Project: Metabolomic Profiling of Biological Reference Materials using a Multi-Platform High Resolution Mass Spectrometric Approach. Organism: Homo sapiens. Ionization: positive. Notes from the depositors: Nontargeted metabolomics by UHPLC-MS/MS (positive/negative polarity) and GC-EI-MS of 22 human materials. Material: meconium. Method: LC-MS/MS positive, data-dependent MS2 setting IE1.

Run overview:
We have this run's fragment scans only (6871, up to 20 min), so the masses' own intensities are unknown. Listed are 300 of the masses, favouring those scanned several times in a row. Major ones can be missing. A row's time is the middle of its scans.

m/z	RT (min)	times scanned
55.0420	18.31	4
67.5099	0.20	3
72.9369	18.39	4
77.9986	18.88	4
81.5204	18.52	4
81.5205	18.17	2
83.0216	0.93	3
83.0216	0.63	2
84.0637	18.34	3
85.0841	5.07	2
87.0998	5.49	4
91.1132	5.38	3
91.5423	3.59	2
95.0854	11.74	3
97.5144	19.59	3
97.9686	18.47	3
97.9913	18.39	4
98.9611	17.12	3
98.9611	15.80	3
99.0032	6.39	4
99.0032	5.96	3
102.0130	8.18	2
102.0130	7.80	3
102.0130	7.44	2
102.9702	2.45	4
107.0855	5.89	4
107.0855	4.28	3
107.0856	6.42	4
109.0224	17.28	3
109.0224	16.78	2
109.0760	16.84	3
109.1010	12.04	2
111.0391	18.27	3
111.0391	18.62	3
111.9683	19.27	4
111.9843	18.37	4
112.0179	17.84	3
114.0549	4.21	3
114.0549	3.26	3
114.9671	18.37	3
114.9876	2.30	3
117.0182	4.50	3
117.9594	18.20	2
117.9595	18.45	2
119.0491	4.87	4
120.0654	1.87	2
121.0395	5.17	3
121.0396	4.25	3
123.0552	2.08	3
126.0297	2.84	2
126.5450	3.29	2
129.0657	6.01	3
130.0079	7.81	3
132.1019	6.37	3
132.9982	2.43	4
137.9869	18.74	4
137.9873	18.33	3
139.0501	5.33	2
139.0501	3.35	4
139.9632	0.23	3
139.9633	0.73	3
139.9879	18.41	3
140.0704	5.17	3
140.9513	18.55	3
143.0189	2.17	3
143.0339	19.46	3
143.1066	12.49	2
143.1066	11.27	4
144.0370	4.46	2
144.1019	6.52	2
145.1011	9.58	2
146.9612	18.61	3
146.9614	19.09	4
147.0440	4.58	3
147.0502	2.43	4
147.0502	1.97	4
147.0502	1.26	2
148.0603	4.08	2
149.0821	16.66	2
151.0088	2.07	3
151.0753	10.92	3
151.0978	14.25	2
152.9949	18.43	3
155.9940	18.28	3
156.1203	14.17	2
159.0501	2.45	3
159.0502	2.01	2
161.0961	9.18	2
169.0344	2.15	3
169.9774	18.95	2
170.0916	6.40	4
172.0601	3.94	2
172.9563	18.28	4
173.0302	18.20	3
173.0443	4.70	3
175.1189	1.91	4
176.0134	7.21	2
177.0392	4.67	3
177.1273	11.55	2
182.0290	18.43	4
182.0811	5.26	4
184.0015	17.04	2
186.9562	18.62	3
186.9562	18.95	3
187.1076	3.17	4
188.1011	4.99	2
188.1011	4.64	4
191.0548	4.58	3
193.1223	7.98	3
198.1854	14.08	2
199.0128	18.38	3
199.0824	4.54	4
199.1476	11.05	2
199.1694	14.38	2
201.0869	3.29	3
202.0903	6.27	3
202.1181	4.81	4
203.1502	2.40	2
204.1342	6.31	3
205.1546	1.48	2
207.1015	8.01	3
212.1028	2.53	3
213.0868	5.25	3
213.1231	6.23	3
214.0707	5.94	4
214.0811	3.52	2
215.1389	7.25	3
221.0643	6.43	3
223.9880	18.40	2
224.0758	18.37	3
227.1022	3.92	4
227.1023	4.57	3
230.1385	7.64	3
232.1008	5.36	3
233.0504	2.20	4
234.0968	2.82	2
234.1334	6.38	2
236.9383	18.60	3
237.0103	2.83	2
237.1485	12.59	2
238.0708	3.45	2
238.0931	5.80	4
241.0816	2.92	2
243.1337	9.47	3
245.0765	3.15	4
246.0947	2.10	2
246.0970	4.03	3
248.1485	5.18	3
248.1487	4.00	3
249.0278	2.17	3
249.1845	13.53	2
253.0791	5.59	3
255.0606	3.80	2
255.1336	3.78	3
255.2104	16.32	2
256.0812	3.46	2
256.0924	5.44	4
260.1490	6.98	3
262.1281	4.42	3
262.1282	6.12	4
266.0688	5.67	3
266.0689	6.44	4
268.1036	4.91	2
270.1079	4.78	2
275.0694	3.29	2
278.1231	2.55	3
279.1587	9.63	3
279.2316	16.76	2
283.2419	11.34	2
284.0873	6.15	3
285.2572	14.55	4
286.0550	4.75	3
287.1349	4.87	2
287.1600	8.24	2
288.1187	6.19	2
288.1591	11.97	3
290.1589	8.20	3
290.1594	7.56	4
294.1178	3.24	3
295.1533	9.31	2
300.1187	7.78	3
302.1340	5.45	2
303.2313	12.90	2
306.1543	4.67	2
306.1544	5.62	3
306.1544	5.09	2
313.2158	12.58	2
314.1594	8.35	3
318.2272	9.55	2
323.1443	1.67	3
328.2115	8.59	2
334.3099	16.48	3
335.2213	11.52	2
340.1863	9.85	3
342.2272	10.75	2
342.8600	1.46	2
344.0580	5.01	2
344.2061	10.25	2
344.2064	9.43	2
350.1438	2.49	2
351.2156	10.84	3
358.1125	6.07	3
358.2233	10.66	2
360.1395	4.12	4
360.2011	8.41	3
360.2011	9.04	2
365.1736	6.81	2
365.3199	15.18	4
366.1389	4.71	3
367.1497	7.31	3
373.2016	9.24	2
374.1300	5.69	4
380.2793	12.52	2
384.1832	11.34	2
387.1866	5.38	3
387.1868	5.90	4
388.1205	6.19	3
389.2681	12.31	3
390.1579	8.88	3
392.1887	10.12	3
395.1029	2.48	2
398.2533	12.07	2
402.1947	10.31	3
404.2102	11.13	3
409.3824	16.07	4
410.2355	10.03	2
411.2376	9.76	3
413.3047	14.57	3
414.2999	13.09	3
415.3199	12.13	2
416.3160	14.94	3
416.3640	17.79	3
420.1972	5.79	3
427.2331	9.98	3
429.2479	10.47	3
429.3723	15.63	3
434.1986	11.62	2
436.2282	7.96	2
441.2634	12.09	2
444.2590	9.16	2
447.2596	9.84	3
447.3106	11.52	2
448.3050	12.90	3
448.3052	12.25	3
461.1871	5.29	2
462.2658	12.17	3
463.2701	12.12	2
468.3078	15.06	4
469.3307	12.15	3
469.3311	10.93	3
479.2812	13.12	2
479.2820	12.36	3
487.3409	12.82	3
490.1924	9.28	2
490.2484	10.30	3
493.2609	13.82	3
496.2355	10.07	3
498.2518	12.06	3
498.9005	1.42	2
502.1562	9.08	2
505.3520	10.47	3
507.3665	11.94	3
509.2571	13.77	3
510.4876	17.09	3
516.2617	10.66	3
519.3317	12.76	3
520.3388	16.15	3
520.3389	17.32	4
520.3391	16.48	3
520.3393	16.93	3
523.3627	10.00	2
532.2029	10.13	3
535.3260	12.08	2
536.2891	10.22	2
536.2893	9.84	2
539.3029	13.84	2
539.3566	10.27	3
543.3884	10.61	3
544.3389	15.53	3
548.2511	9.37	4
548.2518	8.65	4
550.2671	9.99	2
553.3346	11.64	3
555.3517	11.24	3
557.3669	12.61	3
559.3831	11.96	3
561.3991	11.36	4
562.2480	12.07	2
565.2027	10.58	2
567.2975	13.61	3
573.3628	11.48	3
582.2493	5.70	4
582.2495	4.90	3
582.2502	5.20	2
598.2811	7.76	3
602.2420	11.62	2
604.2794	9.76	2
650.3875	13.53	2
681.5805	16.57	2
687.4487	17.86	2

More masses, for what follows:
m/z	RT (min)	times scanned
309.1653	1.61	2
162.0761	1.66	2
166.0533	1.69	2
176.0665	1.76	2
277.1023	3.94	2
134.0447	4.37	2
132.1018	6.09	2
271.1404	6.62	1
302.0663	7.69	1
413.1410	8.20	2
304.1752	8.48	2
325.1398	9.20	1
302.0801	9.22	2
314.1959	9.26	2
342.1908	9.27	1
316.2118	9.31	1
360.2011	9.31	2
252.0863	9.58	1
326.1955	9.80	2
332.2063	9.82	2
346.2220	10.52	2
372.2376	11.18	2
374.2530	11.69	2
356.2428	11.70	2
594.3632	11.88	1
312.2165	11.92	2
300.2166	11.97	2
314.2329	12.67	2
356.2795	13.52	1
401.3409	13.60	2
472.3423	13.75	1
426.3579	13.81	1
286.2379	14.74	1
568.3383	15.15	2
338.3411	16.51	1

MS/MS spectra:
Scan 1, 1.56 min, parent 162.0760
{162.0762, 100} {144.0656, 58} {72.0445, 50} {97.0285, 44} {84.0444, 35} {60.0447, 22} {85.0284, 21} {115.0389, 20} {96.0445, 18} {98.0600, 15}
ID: Putatively Glucosamine (C6H13NO5, [M+H-H2O]+): OCC1OC(O)C(N)C(O)C1O The spectrum does not separate it from 2-amino-3,4,5,6-tetrahydroxyhexanal (NC(C=O)C(O)C(O)C(O)CO). (Organic oxygen compounds / Organooxygen compounds).
Annotated peaks: 60.0447 C2H6NO+ | 72.0445 C3H6NO+ | 84.0444 C4H6NO+ | 85.0284 C4H5O2+ | 96.0445 C5H6NO+ | 97.0285 C5H5O2+ | 98.0600 C5H8NO+ | 115.0389 C5H7O3+ | 144.0656 C6H10NO3+ | 162.0762 precursor

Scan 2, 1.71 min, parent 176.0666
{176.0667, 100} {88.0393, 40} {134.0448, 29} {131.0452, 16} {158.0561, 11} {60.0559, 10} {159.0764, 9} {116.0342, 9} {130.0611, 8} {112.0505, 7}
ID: [M+H]+ of Guanidinosuccinate (C5H9N3O4); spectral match. N=C(N)NC(CC(=O)O)C(=O)O A positional isomer or stereoisomer could give the same spectrum. Belongs to Organic acids and derivatives / Carboxylic acids and derivatives.
Annotated peaks: 88.0393 C3H6NO2+ | 112.0505 C4H6N3O+ | 116.0342 C4H6NO3+ | 130.0611 C4H8N3O2+ | 131.0452 C4H7N2O3+ | 134.0448 C4H8NO4+ | 158.0561 C5H8N3O3+ | 176.0667 precursor

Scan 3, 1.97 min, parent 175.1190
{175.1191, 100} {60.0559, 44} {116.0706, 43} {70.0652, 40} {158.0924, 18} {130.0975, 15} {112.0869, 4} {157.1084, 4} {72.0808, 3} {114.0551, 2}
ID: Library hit: Arginine; C6H14N4O2; [M+H]+; N=C(N)NCCCC(N)C(=O)O. Belongs to Organic acids and derivatives > Carboxylic acids and derivatives.
Annotated peaks: 70.0652 C4H8N+ | 72.0808 C4H10N+ | 112.0869 C5H10N3+ | 116.0706 C5H10NO2+ (piece *CCCC(N)C(=O)O) | 130.0975 C5H12N3O+ | 157.1084 C6H13N4O+ | 158.0924 C6H12N3O2+ | 175.1191 precursor

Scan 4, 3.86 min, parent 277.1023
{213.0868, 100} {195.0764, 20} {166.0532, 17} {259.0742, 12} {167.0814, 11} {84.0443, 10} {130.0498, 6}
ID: [M+H]+ of C10H16N2O7; a weak lead is .gamma.-Glutamyl-L-glutamic Acid, NC(CCC(=O)NC(CCC(=O)O)C(=O)O)C(=O)O or something close to it. Class: Carboxylic acids and derivatives.
Annotated peaks: 84.0443 C4H6NO+ | 130.0498 C5H8NO3+ | 167.0814 C8H11N2O2+ | 195.0764 C9H11N2O3+ | 213.0868 C9H13N2O4+

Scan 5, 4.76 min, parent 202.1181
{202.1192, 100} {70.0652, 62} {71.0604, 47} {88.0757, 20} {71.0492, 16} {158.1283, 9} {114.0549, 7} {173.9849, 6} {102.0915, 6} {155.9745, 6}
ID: C8H15N3O3, [M+H]+: 2-Oxo-5-(3,3-dimethylguanidine-1-yl)pentanoic acid or an isomer (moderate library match). C(CNC(=N)N(C)C)CC(=O)C(=O)O.
Annotated peaks: 70.0652 C4H8N+ | 71.0604 C3H7N2+ | 114.0549 C5H8NO2+ | 158.1283 C7H16N3O+ | 202.1192 precursor

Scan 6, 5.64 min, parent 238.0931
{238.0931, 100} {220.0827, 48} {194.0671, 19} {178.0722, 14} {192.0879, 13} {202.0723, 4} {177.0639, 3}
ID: [M+H]+, C9H11N5O3, CC(O)C(O)c1cnc2[nH]c(N)nc(=O)c2n1, Biopterin [level 2]. (Pteridines and derivatives).
Annotated peaks: 178.0722 C7H8N5O+ | 192.0879 C8H10N5O+ | 194.0671 C7H8N5O2+ | 202.0723 C9H8N5O+ | 220.0827 C9H10N5O2+ | 238.0931 precursor

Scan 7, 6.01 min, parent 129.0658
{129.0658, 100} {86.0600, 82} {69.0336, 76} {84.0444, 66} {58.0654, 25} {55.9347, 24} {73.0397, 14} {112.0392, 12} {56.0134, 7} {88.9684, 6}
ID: Level 2: 5,6-dihydro thymine | C5H8N2O2 | [M+H]+ | CC1CNC(=O)NC1=O. Belongs to Diazines.
Annotated peaks: 56.0134 C2H2NO+ | 58.0654 C3H8N+ | 69.0336 C4H5O+ | 73.0397 C2H5N2O+ | 84.0444 C4H6NO+ | 86.0600 C4H8NO+ | 112.0392 C5H6NO2+ | 129.0658 precursor

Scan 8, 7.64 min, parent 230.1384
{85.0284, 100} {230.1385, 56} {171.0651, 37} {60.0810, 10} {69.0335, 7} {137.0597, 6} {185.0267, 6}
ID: CAR 4:1, C11H19NO4, [M+H]+; acylcarnitine by its class-specific fragments.
Annotated peaks: 60.0810 C3H10N+ | 69.0335 C4H5O+ | 85.0284 C4H5O2+ | 137.0597 C8H9O2+ | 171.0651 C8H11O4+ | 230.1385 precursor

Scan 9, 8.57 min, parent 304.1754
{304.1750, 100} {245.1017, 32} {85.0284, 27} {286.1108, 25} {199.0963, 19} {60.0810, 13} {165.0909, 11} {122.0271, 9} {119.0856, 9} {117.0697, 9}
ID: CAR 7:1;O2, C14H25NO6, [M+H]+; acylcarnitine by its class-specific fragments.
Annotated peaks: 60.0810 C3H10N+ | 85.0284 C4H5O2+ | 117.0697 C9H9+ | 119.0856 C9H11+ | 165.0909 C10H13O2+ | 199.0963 C10H15O4+ | 245.1017 C11H17O6+ | 304.1750 precursor

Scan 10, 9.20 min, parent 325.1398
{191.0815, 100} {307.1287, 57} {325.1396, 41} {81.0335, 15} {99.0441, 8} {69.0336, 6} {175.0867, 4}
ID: Likely Quinoxalinedione + 2Methyl +, Cc1cc2[nH]c(=O)c(=O)n(CC(O)C(O)C(O)CO)c2cc1C (C15H20N2O6, [M+H]+). Class: Diazanaphthalenes.
Structure candidates for C15H20N2O6 [M+H]+, most likely first: Quinoxalinedione + 2Methyl +, Cc1cc2[nH]c(=O)c(=O)n(CC(O)C(O)C(O)CO)c2cc1C: 84% | something else: 16%
Annotated peaks: 69.0336 C4H5O+ | 81.0335 C5H5O+ | 99.0441 C5H7O2+ | 175.0867 C10H11N2O+ | 191.0815 C10H11N2O2+ (piece *n1c(=O)c(=O)[nH]c2cc(C)c(C)cc21) | 307.1287 C15H19N2O5+ | 325.1396 precursor

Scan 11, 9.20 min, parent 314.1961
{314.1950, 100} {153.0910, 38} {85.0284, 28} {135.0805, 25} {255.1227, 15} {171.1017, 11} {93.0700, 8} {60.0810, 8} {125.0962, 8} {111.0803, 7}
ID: acylcarnitine; CAR 9:2;O; C16H27NO5; [M+H]+.
Annotated peaks: 60.0810 C3H10N+ | 85.0284 C4H5O2+ | 93.0700 C7H9+ | 111.0803 C7H11O+ | 125.0962 C8H13O+ | 135.0805 C9H11O+ | 153.0910 C9H13O2+ | 171.1017 C9H15O3+ | 255.1227 C13H19O5+ | 314.1950 precursor

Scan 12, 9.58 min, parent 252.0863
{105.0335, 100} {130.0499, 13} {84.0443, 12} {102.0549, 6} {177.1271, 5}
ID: Putatively 2-(phenylcarbonylamino)pentanedioic acid (C12H13NO5, [M+H]+): O=C(O)CCC(NC(=O)c1ccccc1)C(=O)O. Compound class: Organic acids and derivatives > Carboxylic acids and derivatives.
Annotated peaks: 84.0443 C4H6NO+ | 102.0549 C4H8NO2+ | 105.0335 C7H5O+ benzoyl | 130.0499 C5H8NO3+

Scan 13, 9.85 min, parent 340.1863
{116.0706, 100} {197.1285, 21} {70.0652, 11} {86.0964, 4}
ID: [M+H]+ of C16H25N3O5; a weak lead is CCC(C)C(NC(=O)C1CCC(=O)N1)C(=O)N1CCCC1C(=O)O or something close to it.
Annotated peaks: 70.0652 C4H8N+ | 86.0964 C5H12N+ | 116.0706 C5H10NO2+ | 197.1285 C10H17N2O2+

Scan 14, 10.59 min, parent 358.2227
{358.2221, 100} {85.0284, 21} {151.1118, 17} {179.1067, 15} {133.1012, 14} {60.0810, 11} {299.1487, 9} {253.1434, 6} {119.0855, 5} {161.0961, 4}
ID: acylcarnitine; CAR 11:2;O2; C18H31NO6; [M+H]+.
Annotated peaks: 60.0810 C3H10N+ | 85.0284 C4H5O2+ | 119.0855 C9H11+ | 133.1012 C10H13+ | 151.1118 C10H15O+ | 161.0961 C11H13O+ | 179.1067 C11H15O2+ | 253.1434 C14H21O4+ | 299.1487 C15H23O6+ | 358.2221 precursor

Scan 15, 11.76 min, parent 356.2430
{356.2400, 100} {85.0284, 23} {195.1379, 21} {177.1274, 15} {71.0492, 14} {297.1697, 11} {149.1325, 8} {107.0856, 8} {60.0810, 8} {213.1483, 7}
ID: Lipid: CAR 12:2;O (C19H33NO5, [M+H]+). The places of the oxygens and of any double bond are not determined.
Annotated peaks: 60.0810 C3H10N+ | 71.0492 C4H7O+ | 85.0284 C4H5O2+ | 107.0856 C8H11+ | 149.1325 C11H17+ | 177.1274 C12H17O+ | 195.1379 C12H19O2+ | 213.1483 C12H21O3+ | 297.1697 C16H25O5+ | 356.2400 precursor

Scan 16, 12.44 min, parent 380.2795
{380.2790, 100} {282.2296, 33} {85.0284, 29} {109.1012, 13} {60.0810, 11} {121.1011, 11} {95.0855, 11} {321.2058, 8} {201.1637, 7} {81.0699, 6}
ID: acylcarnitine; CAR 15:3; C22H37NO4; [M+H]+.
Annotated peaks: 60.0810 C3H10N+ | 81.0699 C6H9+ | 85.0284 C4H5O2+ | 95.0855 C7H11+ | 109.1012 C8H13+ | 121.1011 C9H13+ | 201.1637 C15H21+ | 321.2058 C19H29O4+ | 380.2790 precursor

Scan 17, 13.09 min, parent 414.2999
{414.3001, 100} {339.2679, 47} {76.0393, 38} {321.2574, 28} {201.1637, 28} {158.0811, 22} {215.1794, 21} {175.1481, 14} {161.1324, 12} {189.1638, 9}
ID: [M+H-2H2O]+ of Glycoursodeoxycholic acid (C26H43NO5); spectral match. C(C)(CCC(=O)NCC(=O)O)C1CCC2C3C(O)CC4CC(O)CCC4(C)C3CCC12C. Class: Steroids and steroid derivatives.
Annotated peaks: 76.0393 C2H6NO2+ | 158.0811 C7H12NO3+ (piece *C(C)CCC(=O)NCC(=O)O) | 161.1324 C12H17+ | 175.1481 C13H19+ | 189.1638 C14H21+ | 201.1637 C15H21+ | 215.1794 C16H23+ | 321.2574 C24H33+ | 339.2679 C24H35O+ | 414.3001 precursor

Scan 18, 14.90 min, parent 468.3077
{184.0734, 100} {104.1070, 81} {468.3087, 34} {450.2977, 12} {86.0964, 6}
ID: Lipid: LPC 14:0 (C22H46NO7P, [M+H]+).
Annotated peaks: 86.0964 C5H12N+ | 104.1070 C5H14NO+ | 184.0734 C5H15NO4P+ | 450.2977 C22H45NO6P+ | 468.3087 precursor

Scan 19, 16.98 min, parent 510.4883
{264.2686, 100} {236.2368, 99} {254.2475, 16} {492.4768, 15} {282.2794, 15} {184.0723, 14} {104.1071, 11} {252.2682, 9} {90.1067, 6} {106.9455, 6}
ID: Fragments are those of a ceramide. Mass fits Cer 32:1;O2, C32H63NO3, as [M+H]+.
Annotated peaks: 236.2368 C16H30N+ | 252.2682 C17H34N+ | 254.2475 C16H32NO+ | 264.2686 C18H34N+ | 282.2794 C18H36NO+ | 492.4768 C32H62NO2+

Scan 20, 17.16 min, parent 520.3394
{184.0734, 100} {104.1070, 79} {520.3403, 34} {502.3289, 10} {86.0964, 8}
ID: Lipid: LPC 18:2 (C26H50NO7P, [M+H]+).
Annotated peaks: 86.0964 C5H12N+ | 104.1070 C5H14NO+ | 184.0734 C5H15NO4P+ | 502.3289 C26H49NO6P+ | 520.3403 precursor

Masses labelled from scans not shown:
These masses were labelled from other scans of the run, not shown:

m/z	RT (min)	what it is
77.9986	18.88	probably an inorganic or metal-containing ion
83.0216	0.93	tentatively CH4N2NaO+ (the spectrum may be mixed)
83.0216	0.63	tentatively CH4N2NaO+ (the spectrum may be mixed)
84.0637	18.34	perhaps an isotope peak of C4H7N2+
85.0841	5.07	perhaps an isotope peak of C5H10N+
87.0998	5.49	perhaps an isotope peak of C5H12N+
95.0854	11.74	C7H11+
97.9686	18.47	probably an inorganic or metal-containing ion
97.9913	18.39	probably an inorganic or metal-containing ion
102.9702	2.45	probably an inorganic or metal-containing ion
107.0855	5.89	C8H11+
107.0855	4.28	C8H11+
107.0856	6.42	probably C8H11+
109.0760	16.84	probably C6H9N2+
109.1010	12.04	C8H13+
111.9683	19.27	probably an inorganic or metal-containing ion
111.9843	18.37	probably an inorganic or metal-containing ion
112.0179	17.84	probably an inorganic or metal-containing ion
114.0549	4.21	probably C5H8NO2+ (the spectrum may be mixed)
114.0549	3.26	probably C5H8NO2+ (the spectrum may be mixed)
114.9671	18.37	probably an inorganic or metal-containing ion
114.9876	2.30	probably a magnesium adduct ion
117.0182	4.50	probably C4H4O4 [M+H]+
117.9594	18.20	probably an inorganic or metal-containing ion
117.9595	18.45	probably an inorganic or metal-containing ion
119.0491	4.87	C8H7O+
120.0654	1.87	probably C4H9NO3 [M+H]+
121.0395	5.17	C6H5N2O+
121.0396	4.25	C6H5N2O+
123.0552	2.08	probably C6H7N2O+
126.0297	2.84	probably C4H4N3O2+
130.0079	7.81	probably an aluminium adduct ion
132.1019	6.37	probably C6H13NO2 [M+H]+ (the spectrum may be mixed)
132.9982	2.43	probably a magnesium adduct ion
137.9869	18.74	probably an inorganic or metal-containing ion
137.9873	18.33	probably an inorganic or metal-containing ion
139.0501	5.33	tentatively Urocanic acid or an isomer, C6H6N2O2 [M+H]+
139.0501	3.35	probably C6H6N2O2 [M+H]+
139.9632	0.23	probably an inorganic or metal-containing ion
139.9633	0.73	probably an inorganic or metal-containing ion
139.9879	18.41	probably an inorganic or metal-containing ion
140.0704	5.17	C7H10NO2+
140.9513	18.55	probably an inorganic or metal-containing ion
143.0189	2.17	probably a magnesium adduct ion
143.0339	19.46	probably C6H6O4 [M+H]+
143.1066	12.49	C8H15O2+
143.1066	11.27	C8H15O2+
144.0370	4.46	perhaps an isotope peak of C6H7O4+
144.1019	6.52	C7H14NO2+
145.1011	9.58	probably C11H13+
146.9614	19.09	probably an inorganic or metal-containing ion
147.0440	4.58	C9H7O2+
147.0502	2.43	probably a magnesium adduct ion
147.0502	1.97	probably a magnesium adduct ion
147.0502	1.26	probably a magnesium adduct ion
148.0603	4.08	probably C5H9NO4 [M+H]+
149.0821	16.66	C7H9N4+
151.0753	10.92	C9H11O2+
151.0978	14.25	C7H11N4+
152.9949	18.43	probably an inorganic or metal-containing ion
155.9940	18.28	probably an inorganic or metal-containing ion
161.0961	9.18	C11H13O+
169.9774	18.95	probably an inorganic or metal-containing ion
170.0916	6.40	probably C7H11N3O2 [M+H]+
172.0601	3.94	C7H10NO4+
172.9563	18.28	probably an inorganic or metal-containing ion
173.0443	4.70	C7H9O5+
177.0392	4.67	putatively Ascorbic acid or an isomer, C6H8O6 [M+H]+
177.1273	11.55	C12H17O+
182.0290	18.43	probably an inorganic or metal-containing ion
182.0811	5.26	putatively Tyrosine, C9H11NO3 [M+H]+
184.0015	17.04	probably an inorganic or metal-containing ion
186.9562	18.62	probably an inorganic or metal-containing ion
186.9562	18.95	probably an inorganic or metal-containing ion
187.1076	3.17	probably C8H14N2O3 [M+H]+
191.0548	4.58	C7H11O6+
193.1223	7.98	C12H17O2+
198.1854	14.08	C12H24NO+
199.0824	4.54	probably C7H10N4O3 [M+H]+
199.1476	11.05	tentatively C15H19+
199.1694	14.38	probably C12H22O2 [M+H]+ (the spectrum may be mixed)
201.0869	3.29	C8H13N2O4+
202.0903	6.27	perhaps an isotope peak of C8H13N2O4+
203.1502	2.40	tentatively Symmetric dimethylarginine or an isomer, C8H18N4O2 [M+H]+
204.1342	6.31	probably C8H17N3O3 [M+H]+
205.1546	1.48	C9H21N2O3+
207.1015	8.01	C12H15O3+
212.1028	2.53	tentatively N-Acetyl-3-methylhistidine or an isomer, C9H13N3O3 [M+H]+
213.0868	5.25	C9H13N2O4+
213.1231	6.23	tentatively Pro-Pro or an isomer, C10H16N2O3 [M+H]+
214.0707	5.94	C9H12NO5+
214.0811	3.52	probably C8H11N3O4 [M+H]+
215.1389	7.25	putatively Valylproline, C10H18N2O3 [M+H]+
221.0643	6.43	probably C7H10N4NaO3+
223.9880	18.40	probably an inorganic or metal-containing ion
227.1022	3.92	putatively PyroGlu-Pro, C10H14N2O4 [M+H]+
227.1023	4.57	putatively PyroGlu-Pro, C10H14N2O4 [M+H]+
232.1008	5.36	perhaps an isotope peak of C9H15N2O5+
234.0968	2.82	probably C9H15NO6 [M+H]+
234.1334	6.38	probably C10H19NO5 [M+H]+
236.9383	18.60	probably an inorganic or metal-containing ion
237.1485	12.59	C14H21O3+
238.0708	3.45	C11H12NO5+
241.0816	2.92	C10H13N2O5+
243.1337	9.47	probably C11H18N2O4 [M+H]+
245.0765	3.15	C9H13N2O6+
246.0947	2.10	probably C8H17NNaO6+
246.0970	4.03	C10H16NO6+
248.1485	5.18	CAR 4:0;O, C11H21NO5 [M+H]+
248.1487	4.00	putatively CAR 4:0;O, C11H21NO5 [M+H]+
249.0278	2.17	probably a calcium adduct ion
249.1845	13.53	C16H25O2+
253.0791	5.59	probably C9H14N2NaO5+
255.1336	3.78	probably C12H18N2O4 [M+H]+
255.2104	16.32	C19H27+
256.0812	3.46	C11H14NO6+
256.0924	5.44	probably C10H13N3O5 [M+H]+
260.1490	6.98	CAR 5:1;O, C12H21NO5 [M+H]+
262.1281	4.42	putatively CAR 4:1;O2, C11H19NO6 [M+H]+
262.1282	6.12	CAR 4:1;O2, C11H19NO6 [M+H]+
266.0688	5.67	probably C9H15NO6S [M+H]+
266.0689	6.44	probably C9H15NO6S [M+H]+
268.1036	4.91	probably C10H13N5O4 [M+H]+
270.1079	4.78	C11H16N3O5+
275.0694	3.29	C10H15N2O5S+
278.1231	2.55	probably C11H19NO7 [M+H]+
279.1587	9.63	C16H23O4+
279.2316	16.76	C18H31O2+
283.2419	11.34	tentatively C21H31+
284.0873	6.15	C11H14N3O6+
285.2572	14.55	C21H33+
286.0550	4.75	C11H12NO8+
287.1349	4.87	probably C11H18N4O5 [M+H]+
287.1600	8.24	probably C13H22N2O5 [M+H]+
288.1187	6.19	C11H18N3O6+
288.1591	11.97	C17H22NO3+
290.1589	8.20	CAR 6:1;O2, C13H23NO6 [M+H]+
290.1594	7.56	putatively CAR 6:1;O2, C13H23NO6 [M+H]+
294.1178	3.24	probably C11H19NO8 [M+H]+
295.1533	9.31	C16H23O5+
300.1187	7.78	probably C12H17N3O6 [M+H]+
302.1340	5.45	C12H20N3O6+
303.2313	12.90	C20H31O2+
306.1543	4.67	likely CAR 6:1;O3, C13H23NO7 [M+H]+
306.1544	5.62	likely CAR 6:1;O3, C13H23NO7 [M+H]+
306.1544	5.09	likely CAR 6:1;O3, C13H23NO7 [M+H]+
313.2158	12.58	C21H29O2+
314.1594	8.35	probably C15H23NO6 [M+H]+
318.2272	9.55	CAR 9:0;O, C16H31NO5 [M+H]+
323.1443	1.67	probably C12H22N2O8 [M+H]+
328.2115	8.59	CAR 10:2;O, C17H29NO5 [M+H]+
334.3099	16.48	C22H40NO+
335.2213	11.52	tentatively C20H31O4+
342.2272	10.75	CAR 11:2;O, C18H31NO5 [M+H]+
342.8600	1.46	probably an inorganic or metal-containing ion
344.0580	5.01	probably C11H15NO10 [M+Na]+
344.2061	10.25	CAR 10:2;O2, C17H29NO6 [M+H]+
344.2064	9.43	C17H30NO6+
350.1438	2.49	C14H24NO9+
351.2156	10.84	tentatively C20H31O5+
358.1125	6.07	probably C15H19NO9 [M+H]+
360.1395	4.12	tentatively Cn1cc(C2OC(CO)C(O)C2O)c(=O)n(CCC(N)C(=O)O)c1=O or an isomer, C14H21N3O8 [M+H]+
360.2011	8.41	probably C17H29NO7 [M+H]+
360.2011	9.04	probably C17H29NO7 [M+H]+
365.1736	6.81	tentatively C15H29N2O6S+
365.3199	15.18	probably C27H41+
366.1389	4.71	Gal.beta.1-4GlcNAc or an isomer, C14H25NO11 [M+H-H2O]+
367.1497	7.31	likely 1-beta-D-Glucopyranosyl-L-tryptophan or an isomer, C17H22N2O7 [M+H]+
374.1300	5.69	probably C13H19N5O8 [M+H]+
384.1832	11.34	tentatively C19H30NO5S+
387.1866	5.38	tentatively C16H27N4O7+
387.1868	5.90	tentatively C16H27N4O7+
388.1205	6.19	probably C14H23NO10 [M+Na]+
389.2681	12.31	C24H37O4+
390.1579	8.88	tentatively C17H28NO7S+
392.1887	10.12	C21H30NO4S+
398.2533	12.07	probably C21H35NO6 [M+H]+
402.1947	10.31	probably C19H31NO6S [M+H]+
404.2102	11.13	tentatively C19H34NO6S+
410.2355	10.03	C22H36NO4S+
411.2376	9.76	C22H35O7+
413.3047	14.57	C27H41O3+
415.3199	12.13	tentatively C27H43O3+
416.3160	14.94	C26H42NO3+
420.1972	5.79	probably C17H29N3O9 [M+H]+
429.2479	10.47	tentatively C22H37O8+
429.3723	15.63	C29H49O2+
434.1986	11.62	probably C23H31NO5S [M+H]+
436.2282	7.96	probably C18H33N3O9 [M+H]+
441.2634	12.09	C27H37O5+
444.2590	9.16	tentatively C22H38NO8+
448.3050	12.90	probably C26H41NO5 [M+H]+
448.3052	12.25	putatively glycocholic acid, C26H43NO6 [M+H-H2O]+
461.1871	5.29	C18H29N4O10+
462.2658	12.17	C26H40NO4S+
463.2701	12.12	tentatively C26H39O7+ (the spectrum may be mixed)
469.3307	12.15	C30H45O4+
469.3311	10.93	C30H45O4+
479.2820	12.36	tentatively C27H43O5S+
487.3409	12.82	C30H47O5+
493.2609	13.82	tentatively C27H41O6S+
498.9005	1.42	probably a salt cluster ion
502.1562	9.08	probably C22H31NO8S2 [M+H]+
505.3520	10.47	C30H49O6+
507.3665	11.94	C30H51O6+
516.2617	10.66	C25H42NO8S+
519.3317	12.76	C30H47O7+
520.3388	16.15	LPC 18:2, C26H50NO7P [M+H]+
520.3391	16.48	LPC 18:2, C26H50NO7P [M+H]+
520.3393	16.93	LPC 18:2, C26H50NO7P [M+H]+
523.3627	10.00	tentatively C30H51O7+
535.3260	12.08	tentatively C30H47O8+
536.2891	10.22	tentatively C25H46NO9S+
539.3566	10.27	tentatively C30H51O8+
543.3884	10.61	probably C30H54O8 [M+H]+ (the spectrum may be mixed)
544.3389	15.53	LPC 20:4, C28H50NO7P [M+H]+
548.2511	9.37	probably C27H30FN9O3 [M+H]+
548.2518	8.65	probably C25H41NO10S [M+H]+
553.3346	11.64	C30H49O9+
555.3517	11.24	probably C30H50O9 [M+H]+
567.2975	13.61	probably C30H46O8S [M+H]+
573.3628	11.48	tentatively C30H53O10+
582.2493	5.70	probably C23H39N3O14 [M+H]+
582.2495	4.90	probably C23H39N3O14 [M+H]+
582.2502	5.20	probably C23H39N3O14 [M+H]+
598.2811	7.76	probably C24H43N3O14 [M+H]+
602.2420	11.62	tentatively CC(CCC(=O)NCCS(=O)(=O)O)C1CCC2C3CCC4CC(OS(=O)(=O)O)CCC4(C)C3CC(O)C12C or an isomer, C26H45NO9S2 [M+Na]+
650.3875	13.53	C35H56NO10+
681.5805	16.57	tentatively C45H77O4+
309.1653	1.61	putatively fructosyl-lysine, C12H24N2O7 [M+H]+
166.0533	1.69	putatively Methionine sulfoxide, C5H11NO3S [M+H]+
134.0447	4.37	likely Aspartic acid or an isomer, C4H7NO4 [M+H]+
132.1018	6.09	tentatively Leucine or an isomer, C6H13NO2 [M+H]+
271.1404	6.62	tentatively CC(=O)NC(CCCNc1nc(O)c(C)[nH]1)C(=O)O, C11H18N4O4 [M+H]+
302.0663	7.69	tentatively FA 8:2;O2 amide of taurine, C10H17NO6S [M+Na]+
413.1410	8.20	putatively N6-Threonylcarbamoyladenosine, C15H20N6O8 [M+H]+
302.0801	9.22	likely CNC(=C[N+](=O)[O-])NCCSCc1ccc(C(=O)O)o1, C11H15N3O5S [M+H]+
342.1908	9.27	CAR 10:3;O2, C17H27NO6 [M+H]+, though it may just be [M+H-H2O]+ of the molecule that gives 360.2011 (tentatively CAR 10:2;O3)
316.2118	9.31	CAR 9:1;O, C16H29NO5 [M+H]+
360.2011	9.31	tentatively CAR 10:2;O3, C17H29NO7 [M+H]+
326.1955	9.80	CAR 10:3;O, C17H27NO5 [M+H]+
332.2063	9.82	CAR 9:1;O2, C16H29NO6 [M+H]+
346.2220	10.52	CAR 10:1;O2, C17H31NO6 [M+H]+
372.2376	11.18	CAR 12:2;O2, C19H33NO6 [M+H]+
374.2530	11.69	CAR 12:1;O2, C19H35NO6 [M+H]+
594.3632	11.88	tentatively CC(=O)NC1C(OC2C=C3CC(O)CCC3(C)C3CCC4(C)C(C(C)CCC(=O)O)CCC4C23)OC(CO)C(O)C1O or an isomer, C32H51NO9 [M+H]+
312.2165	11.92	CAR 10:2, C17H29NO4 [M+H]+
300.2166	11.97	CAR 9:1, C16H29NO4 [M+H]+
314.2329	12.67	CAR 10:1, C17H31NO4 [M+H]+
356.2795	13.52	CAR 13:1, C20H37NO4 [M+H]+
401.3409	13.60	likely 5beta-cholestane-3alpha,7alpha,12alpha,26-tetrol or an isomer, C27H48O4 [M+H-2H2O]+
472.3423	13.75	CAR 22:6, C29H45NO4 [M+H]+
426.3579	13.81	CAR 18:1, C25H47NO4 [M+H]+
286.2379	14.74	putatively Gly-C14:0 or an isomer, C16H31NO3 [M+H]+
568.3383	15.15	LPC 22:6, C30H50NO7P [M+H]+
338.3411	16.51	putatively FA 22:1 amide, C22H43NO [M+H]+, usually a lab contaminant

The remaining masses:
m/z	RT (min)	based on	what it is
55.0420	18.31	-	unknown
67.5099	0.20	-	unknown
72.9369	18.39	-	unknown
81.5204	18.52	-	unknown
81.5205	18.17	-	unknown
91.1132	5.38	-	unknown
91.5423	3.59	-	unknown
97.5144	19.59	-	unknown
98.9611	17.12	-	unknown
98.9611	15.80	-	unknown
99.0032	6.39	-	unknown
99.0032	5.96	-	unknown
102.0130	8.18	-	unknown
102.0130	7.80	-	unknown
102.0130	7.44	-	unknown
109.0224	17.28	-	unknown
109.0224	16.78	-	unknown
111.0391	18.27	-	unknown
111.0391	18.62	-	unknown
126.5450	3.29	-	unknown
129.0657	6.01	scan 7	putatively 5,6-dihydro thymine, C5H8N2O2 [M+H]+
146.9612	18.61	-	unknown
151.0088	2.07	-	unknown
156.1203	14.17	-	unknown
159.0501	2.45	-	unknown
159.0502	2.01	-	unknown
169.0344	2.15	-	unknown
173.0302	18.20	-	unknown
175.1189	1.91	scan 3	putatively Arginine, C6H14N4O2 [M+H]+
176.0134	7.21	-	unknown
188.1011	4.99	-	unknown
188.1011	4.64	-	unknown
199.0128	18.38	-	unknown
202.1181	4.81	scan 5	tentatively 2-Oxo-5-(3,3-dimethylguanidine-1-yl)pentanoic acid or an isomer, C8H15N3O3 [M+H]+
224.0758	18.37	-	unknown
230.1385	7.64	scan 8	CAR 4:1, C11H19NO4 [M+H]+
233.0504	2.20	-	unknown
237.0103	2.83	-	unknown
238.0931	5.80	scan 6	putatively Biopterin, C9H11N5O3 [M+H]+
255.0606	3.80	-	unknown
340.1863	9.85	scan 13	tentatively CCC(C)C(NC(=O)C1CCC(=O)N1)C(=O)N1CCCC1C(=O)O or an isomer, C16H25N3O5 [M+H]+
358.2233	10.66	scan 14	CAR 11:2;O2, C18H31NO6 [M+H]+
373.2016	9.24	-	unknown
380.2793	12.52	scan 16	CAR 15:3, C22H37NO4 [M+H]+
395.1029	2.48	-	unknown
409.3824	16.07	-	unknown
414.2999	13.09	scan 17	putatively Glycoursodeoxycholic acid, C26H43NO5 [M+H-2H2O]+
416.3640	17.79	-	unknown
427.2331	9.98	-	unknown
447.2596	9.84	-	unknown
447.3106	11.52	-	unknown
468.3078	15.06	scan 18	LPC 14:0, C22H46NO7P [M+H]+
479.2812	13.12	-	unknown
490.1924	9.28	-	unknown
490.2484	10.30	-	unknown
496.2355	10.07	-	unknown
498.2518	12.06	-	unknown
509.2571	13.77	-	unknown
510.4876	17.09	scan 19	Cer 32:1;O2, C32H63NO3 [M+H]+
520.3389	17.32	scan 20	LPC 18:2, C26H50NO7P [M+H]+
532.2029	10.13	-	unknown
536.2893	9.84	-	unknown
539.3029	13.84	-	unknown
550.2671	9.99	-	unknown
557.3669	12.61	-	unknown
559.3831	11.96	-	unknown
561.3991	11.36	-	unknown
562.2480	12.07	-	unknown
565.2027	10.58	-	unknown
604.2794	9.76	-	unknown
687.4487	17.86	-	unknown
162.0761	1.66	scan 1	putatively Glucosamine or an isomer, C6H13NO5 [M+H-H2O]+
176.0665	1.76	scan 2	putatively Guanidinosuccinate, C5H9N3O4 [M+H]+
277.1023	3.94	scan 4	tentatively .gamma.-Glutamyl-L-glutamic Acid or an isomer, C10H16N2O7 [M+H]+
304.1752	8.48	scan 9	CAR 7:1;O2, C14H25NO6 [M+H]+
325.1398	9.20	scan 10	likely Quinoxalinedione + 2Methyl +, C15H20N2O6 [M+H]+
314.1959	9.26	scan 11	CAR 9:2;O, C16H27NO5 [M+H]+
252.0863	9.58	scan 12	putatively 2-(phenylcarbonylamino)pentanedioic acid, C12H13NO5 [M+H]+
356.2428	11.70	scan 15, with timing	CAR 12:2;O, C19H33NO5 [M+H]+, though it may just be [M+H-H2O]+ of the molecule that gives 374.2530 (CAR 12:1;O2)

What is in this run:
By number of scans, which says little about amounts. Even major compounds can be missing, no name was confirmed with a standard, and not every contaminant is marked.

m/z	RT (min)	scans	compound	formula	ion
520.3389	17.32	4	LPC 18:2	C26H50NO7P	[M+H]+
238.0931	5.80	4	putatively Biopterin	C9H11N5O3	[M+H]+
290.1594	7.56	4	putatively CAR 6:1;O2	C13H23NO6	[M+H]+
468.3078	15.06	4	LPC 14:0	C22H46NO7P	[M+H]+
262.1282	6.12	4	CAR 4:1;O2	C11H19NO6	[M+H]+
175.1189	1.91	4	putatively Arginine	C6H14N4O2	[M+H]+
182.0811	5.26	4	putatively Tyrosine	C9H11NO3	[M+H]+
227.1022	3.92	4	putatively PyroGlu-Pro	C10H14N2O4	[M+H]+
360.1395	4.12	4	tentatively Cn1cc(C2OC(CO)C(O)C2O)c(=O)n(CCC(N)C(=O)O)c1=O or an isomer	C14H21N3O8	[M+H]+
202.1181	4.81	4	tentatively 2-Oxo-5-(3,3-dimethylguanidine-1-yl)pentanoic acid or an isomer	C8H15N3O3	[M+H]+
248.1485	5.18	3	CAR 4:0;O	C11H21NO5	[M+H]+
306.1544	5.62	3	likely CAR 6:1;O3	C13H23NO7	[M+H]+
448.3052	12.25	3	putatively glycocholic acid	C26H43NO6	[M+H-H2O]+
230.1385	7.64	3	CAR 4:1	C11H19NO4	[M+H]+
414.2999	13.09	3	putatively Glycoursodeoxycholic acid	C26H43NO5	[M+H-2H2O]+
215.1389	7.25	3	putatively Valylproline	C10H18N2O3	[M+H]+
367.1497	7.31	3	likely 1-beta-D-Glucopyranosyl-L-tryptophan or an isomer	C17H22N2O7	[M+H]+
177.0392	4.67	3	putatively Ascorbic acid or an isomer	C6H8O6	[M+H]+
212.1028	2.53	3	tentatively N-Acetyl-3-methylhistidine or an isomer	C9H13N3O3	[M+H]+
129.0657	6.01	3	putatively 5,6-dihydro thymine	C5H8N2O2	[M+H]+
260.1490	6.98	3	CAR 5:1;O	C12H21NO5	[M+H]+
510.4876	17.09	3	Cer 32:1;O2	C32H63NO3	[M+H]+
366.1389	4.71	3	Gal.beta.1-4GlcNAc or an isomer	C14H25NO11	[M+H-H2O]+
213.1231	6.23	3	tentatively Pro-Pro or an isomer	C10H16N2O3	[M+H]+
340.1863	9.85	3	tentatively CCC(C)C(NC(=O)C1CCC(=O)N1)C(=O)N1CCCC1C(=O)O or an isomer	C16H25N3O5	[M+H]+
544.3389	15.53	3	LPC 20:4	C28H50NO7P	[M+H]+
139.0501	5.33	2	tentatively Urocanic acid or an isomer	C6H6N2O2	[M+H]+
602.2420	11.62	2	tentatively CC(CCC(=O)NCCS(=O)(=O)O)C1CCC2C3CCC4CC(OS(=O)(=O)O)CCC4(C)C3CC(O)C12C or an isomer	C26H45NO9S2	[M+Na]+
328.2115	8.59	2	CAR 10:2;O	C17H29NO5	[M+H]+
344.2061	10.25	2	CAR 10:2;O2	C17H29NO6	[M+H]+
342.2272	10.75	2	CAR 11:2;O	C18H31NO5	[M+H]+
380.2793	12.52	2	CAR 15:3	C22H37NO4	[M+H]+
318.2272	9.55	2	CAR 9:0;O	C16H31NO5	[M+H]+
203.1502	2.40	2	tentatively Symmetric dimethylarginine or an isomer	C8H18N4O2	[M+H]+
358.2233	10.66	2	CAR 11:2;O2	C18H31NO6	[M+H]+
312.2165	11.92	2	CAR 10:2	C17H29NO4	[M+H]+
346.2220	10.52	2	CAR 10:1;O2	C17H31NO6	[M+H]+
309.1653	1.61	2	putatively fructosyl-lysine	C12H24N2O7	[M+H]+
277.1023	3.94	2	tentatively .gamma.-Glutamyl-L-glutamic Acid or an isomer	C10H16N2O7	[M+H]+
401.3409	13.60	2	likely 5beta-cholestane-3alpha,7alpha,12alpha,26-tetrol or an isomer	C27H48O4	[M+H-2H2O]+
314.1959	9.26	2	CAR 9:2;O	C16H27NO5	[M+H]+
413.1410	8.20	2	putatively N6-Threonylcarbamoyladenosine	C15H20N6O8	[M+H]+
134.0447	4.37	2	likely Aspartic acid or an isomer	C4H7NO4	[M+H]+
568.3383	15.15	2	LPC 22:6	C30H50NO7P	[M+H]+
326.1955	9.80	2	CAR 10:3;O	C17H27NO5	[M+H]+
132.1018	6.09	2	tentatively Leucine or an isomer	C6H13NO2	[M+H]+
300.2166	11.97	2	CAR 9:1	C16H29NO4	[M+H]+
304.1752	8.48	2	CAR 7:1;O2	C14H25NO6	[M+H]+
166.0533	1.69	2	putatively Methionine sulfoxide	C5H11NO3S	[M+H]+
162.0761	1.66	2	putatively Glucosamine or an isomer	C6H13NO5	[M+H-H2O]+
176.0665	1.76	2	putatively Guanidinosuccinate	C5H9N3O4	[M+H]+
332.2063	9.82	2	CAR 9:1;O2	C16H29NO6	[M+H]+
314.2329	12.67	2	CAR 10:1	C17H31NO4	[M+H]+
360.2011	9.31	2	tentatively CAR 10:2;O3	C17H29NO7	[M+H]+
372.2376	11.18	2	CAR 12:2;O2	C19H33NO6	[M+H]+
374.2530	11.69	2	CAR 12:1;O2	C19H35NO6	[M+H]+
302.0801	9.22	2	likely CNC(=C[N+](=O)[O-])NCCSCc1ccc(C(=O)O)o1	C11H15N3O5S	[M+H]+
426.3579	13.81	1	CAR 18:1	C25H47NO4	[M+H]+
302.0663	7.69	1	tentatively FA 8:2;O2 amide of taurine	C10H17NO6S	[M+Na]+
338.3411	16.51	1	putatively FA 22:1 amide, usually a lab contaminant	C22H43NO	[M+H]+
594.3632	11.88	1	tentatively CC(=O)NC1C(OC2C=C3CC(O)CCC3(C)C3CCC4(C)C(C(C)CCC(=O)O)CCC4C23)OC(CO)C(O)C1O or an isomer	C32H51NO9	[M+H]+
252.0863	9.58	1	putatively 2-(phenylcarbonylamino)pentanedioic acid	C12H13NO5	[M+H]+
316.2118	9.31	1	CAR 9:1;O	C16H29NO5	[M+H]+
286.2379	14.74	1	putatively Gly-C14:0 or an isomer	C16H31NO3	[M+H]+
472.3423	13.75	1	CAR 22:6	C29H45NO4	[M+H]+
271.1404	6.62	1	tentatively CC(=O)NC(CCCNc1nc(O)c(C)[nH]1)C(=O)O	C11H18N4O4	[M+H]+
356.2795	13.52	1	CAR 13:1	C20H37NO4	[M+H]+
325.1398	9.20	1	likely Quinoxalinedione + 2Methyl +	C15H20N2O6	[M+H]+